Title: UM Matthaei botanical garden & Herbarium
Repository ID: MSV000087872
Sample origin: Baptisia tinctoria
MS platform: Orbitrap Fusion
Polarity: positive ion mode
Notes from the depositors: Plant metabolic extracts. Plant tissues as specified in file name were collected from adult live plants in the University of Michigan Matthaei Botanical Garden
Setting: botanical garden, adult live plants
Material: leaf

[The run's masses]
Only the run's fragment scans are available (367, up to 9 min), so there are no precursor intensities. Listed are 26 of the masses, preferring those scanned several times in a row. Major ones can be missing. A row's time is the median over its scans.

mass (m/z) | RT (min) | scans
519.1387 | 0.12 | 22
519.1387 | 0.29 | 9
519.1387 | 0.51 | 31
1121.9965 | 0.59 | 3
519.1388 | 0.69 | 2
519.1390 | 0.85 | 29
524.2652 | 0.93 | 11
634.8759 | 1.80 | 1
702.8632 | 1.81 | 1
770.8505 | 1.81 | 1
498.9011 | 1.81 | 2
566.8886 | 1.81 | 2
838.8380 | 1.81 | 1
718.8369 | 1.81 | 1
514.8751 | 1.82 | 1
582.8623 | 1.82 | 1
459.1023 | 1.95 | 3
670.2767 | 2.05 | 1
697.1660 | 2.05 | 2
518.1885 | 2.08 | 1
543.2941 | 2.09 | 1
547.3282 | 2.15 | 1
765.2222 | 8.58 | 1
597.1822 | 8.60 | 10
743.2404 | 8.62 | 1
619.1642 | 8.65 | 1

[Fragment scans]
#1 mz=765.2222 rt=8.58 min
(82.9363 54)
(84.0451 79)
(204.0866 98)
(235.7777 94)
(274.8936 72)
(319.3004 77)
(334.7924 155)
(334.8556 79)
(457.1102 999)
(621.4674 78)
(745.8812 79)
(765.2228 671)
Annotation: Tentatively Troxerutin, CC1OC(OCC2OC(Oc3c(-c4ccc(OCCO)c(OCCO)c4)oc4cc(OCCO)cc(O)c4c3=O)C(O)C(O)C2O)C(O)C(O)C1O or a related isomer (C33H42O19, [M+Na]+).
Peak assignments: m/z 457.1102 C21H22NaO10+; m/z 765.2228 precursor

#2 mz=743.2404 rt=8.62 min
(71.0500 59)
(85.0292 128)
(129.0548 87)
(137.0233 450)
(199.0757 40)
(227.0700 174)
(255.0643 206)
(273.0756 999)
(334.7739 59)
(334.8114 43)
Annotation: Elutes with scan 1, and together they fit one molecule, C33H42O19, as [M+Na]+ there and [M+H]+ here. That would make the ion C33H43O19+.
Peak assignments: m/z 71.0500 C4H7O+; m/z 85.0292 C4H5O2+; m/z 129.0548 C6H9O3+; m/z 137.0233 C7H5O3+; m/z 199.0757 C13H11O2+; m/z 227.0700 C14H11O3+; m/z 255.0643 C15H11O4+; m/z 273.0756 C15H13O5+

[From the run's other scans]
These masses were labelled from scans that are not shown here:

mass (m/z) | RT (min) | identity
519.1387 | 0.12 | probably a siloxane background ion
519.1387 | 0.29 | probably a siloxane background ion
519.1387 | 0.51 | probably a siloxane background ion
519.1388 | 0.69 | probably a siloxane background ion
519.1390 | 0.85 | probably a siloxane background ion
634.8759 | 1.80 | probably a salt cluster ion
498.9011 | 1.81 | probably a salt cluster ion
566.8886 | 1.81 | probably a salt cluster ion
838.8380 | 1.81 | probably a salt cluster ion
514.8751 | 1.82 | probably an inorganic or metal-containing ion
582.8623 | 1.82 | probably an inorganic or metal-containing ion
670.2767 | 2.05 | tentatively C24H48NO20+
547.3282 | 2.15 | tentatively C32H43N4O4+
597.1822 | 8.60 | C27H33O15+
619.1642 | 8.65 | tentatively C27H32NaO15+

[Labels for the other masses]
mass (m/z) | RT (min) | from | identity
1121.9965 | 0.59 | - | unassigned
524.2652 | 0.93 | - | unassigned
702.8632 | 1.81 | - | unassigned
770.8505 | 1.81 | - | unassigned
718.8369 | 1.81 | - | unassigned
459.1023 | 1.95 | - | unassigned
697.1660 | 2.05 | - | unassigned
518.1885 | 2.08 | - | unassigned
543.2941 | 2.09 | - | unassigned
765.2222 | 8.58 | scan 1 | tentatively Troxerutin or an isomer, C33H42O19 [M+Na]+
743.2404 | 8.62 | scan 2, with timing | probably [M+H]+ of the molecule that gives 765.2222 (tentatively Troxerutin or an isomer)

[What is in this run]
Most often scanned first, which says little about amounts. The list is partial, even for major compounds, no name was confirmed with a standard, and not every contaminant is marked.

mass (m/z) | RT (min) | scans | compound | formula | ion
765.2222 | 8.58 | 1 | tentatively Troxerutin or an isomer | C33H42O19 | [M+Na]+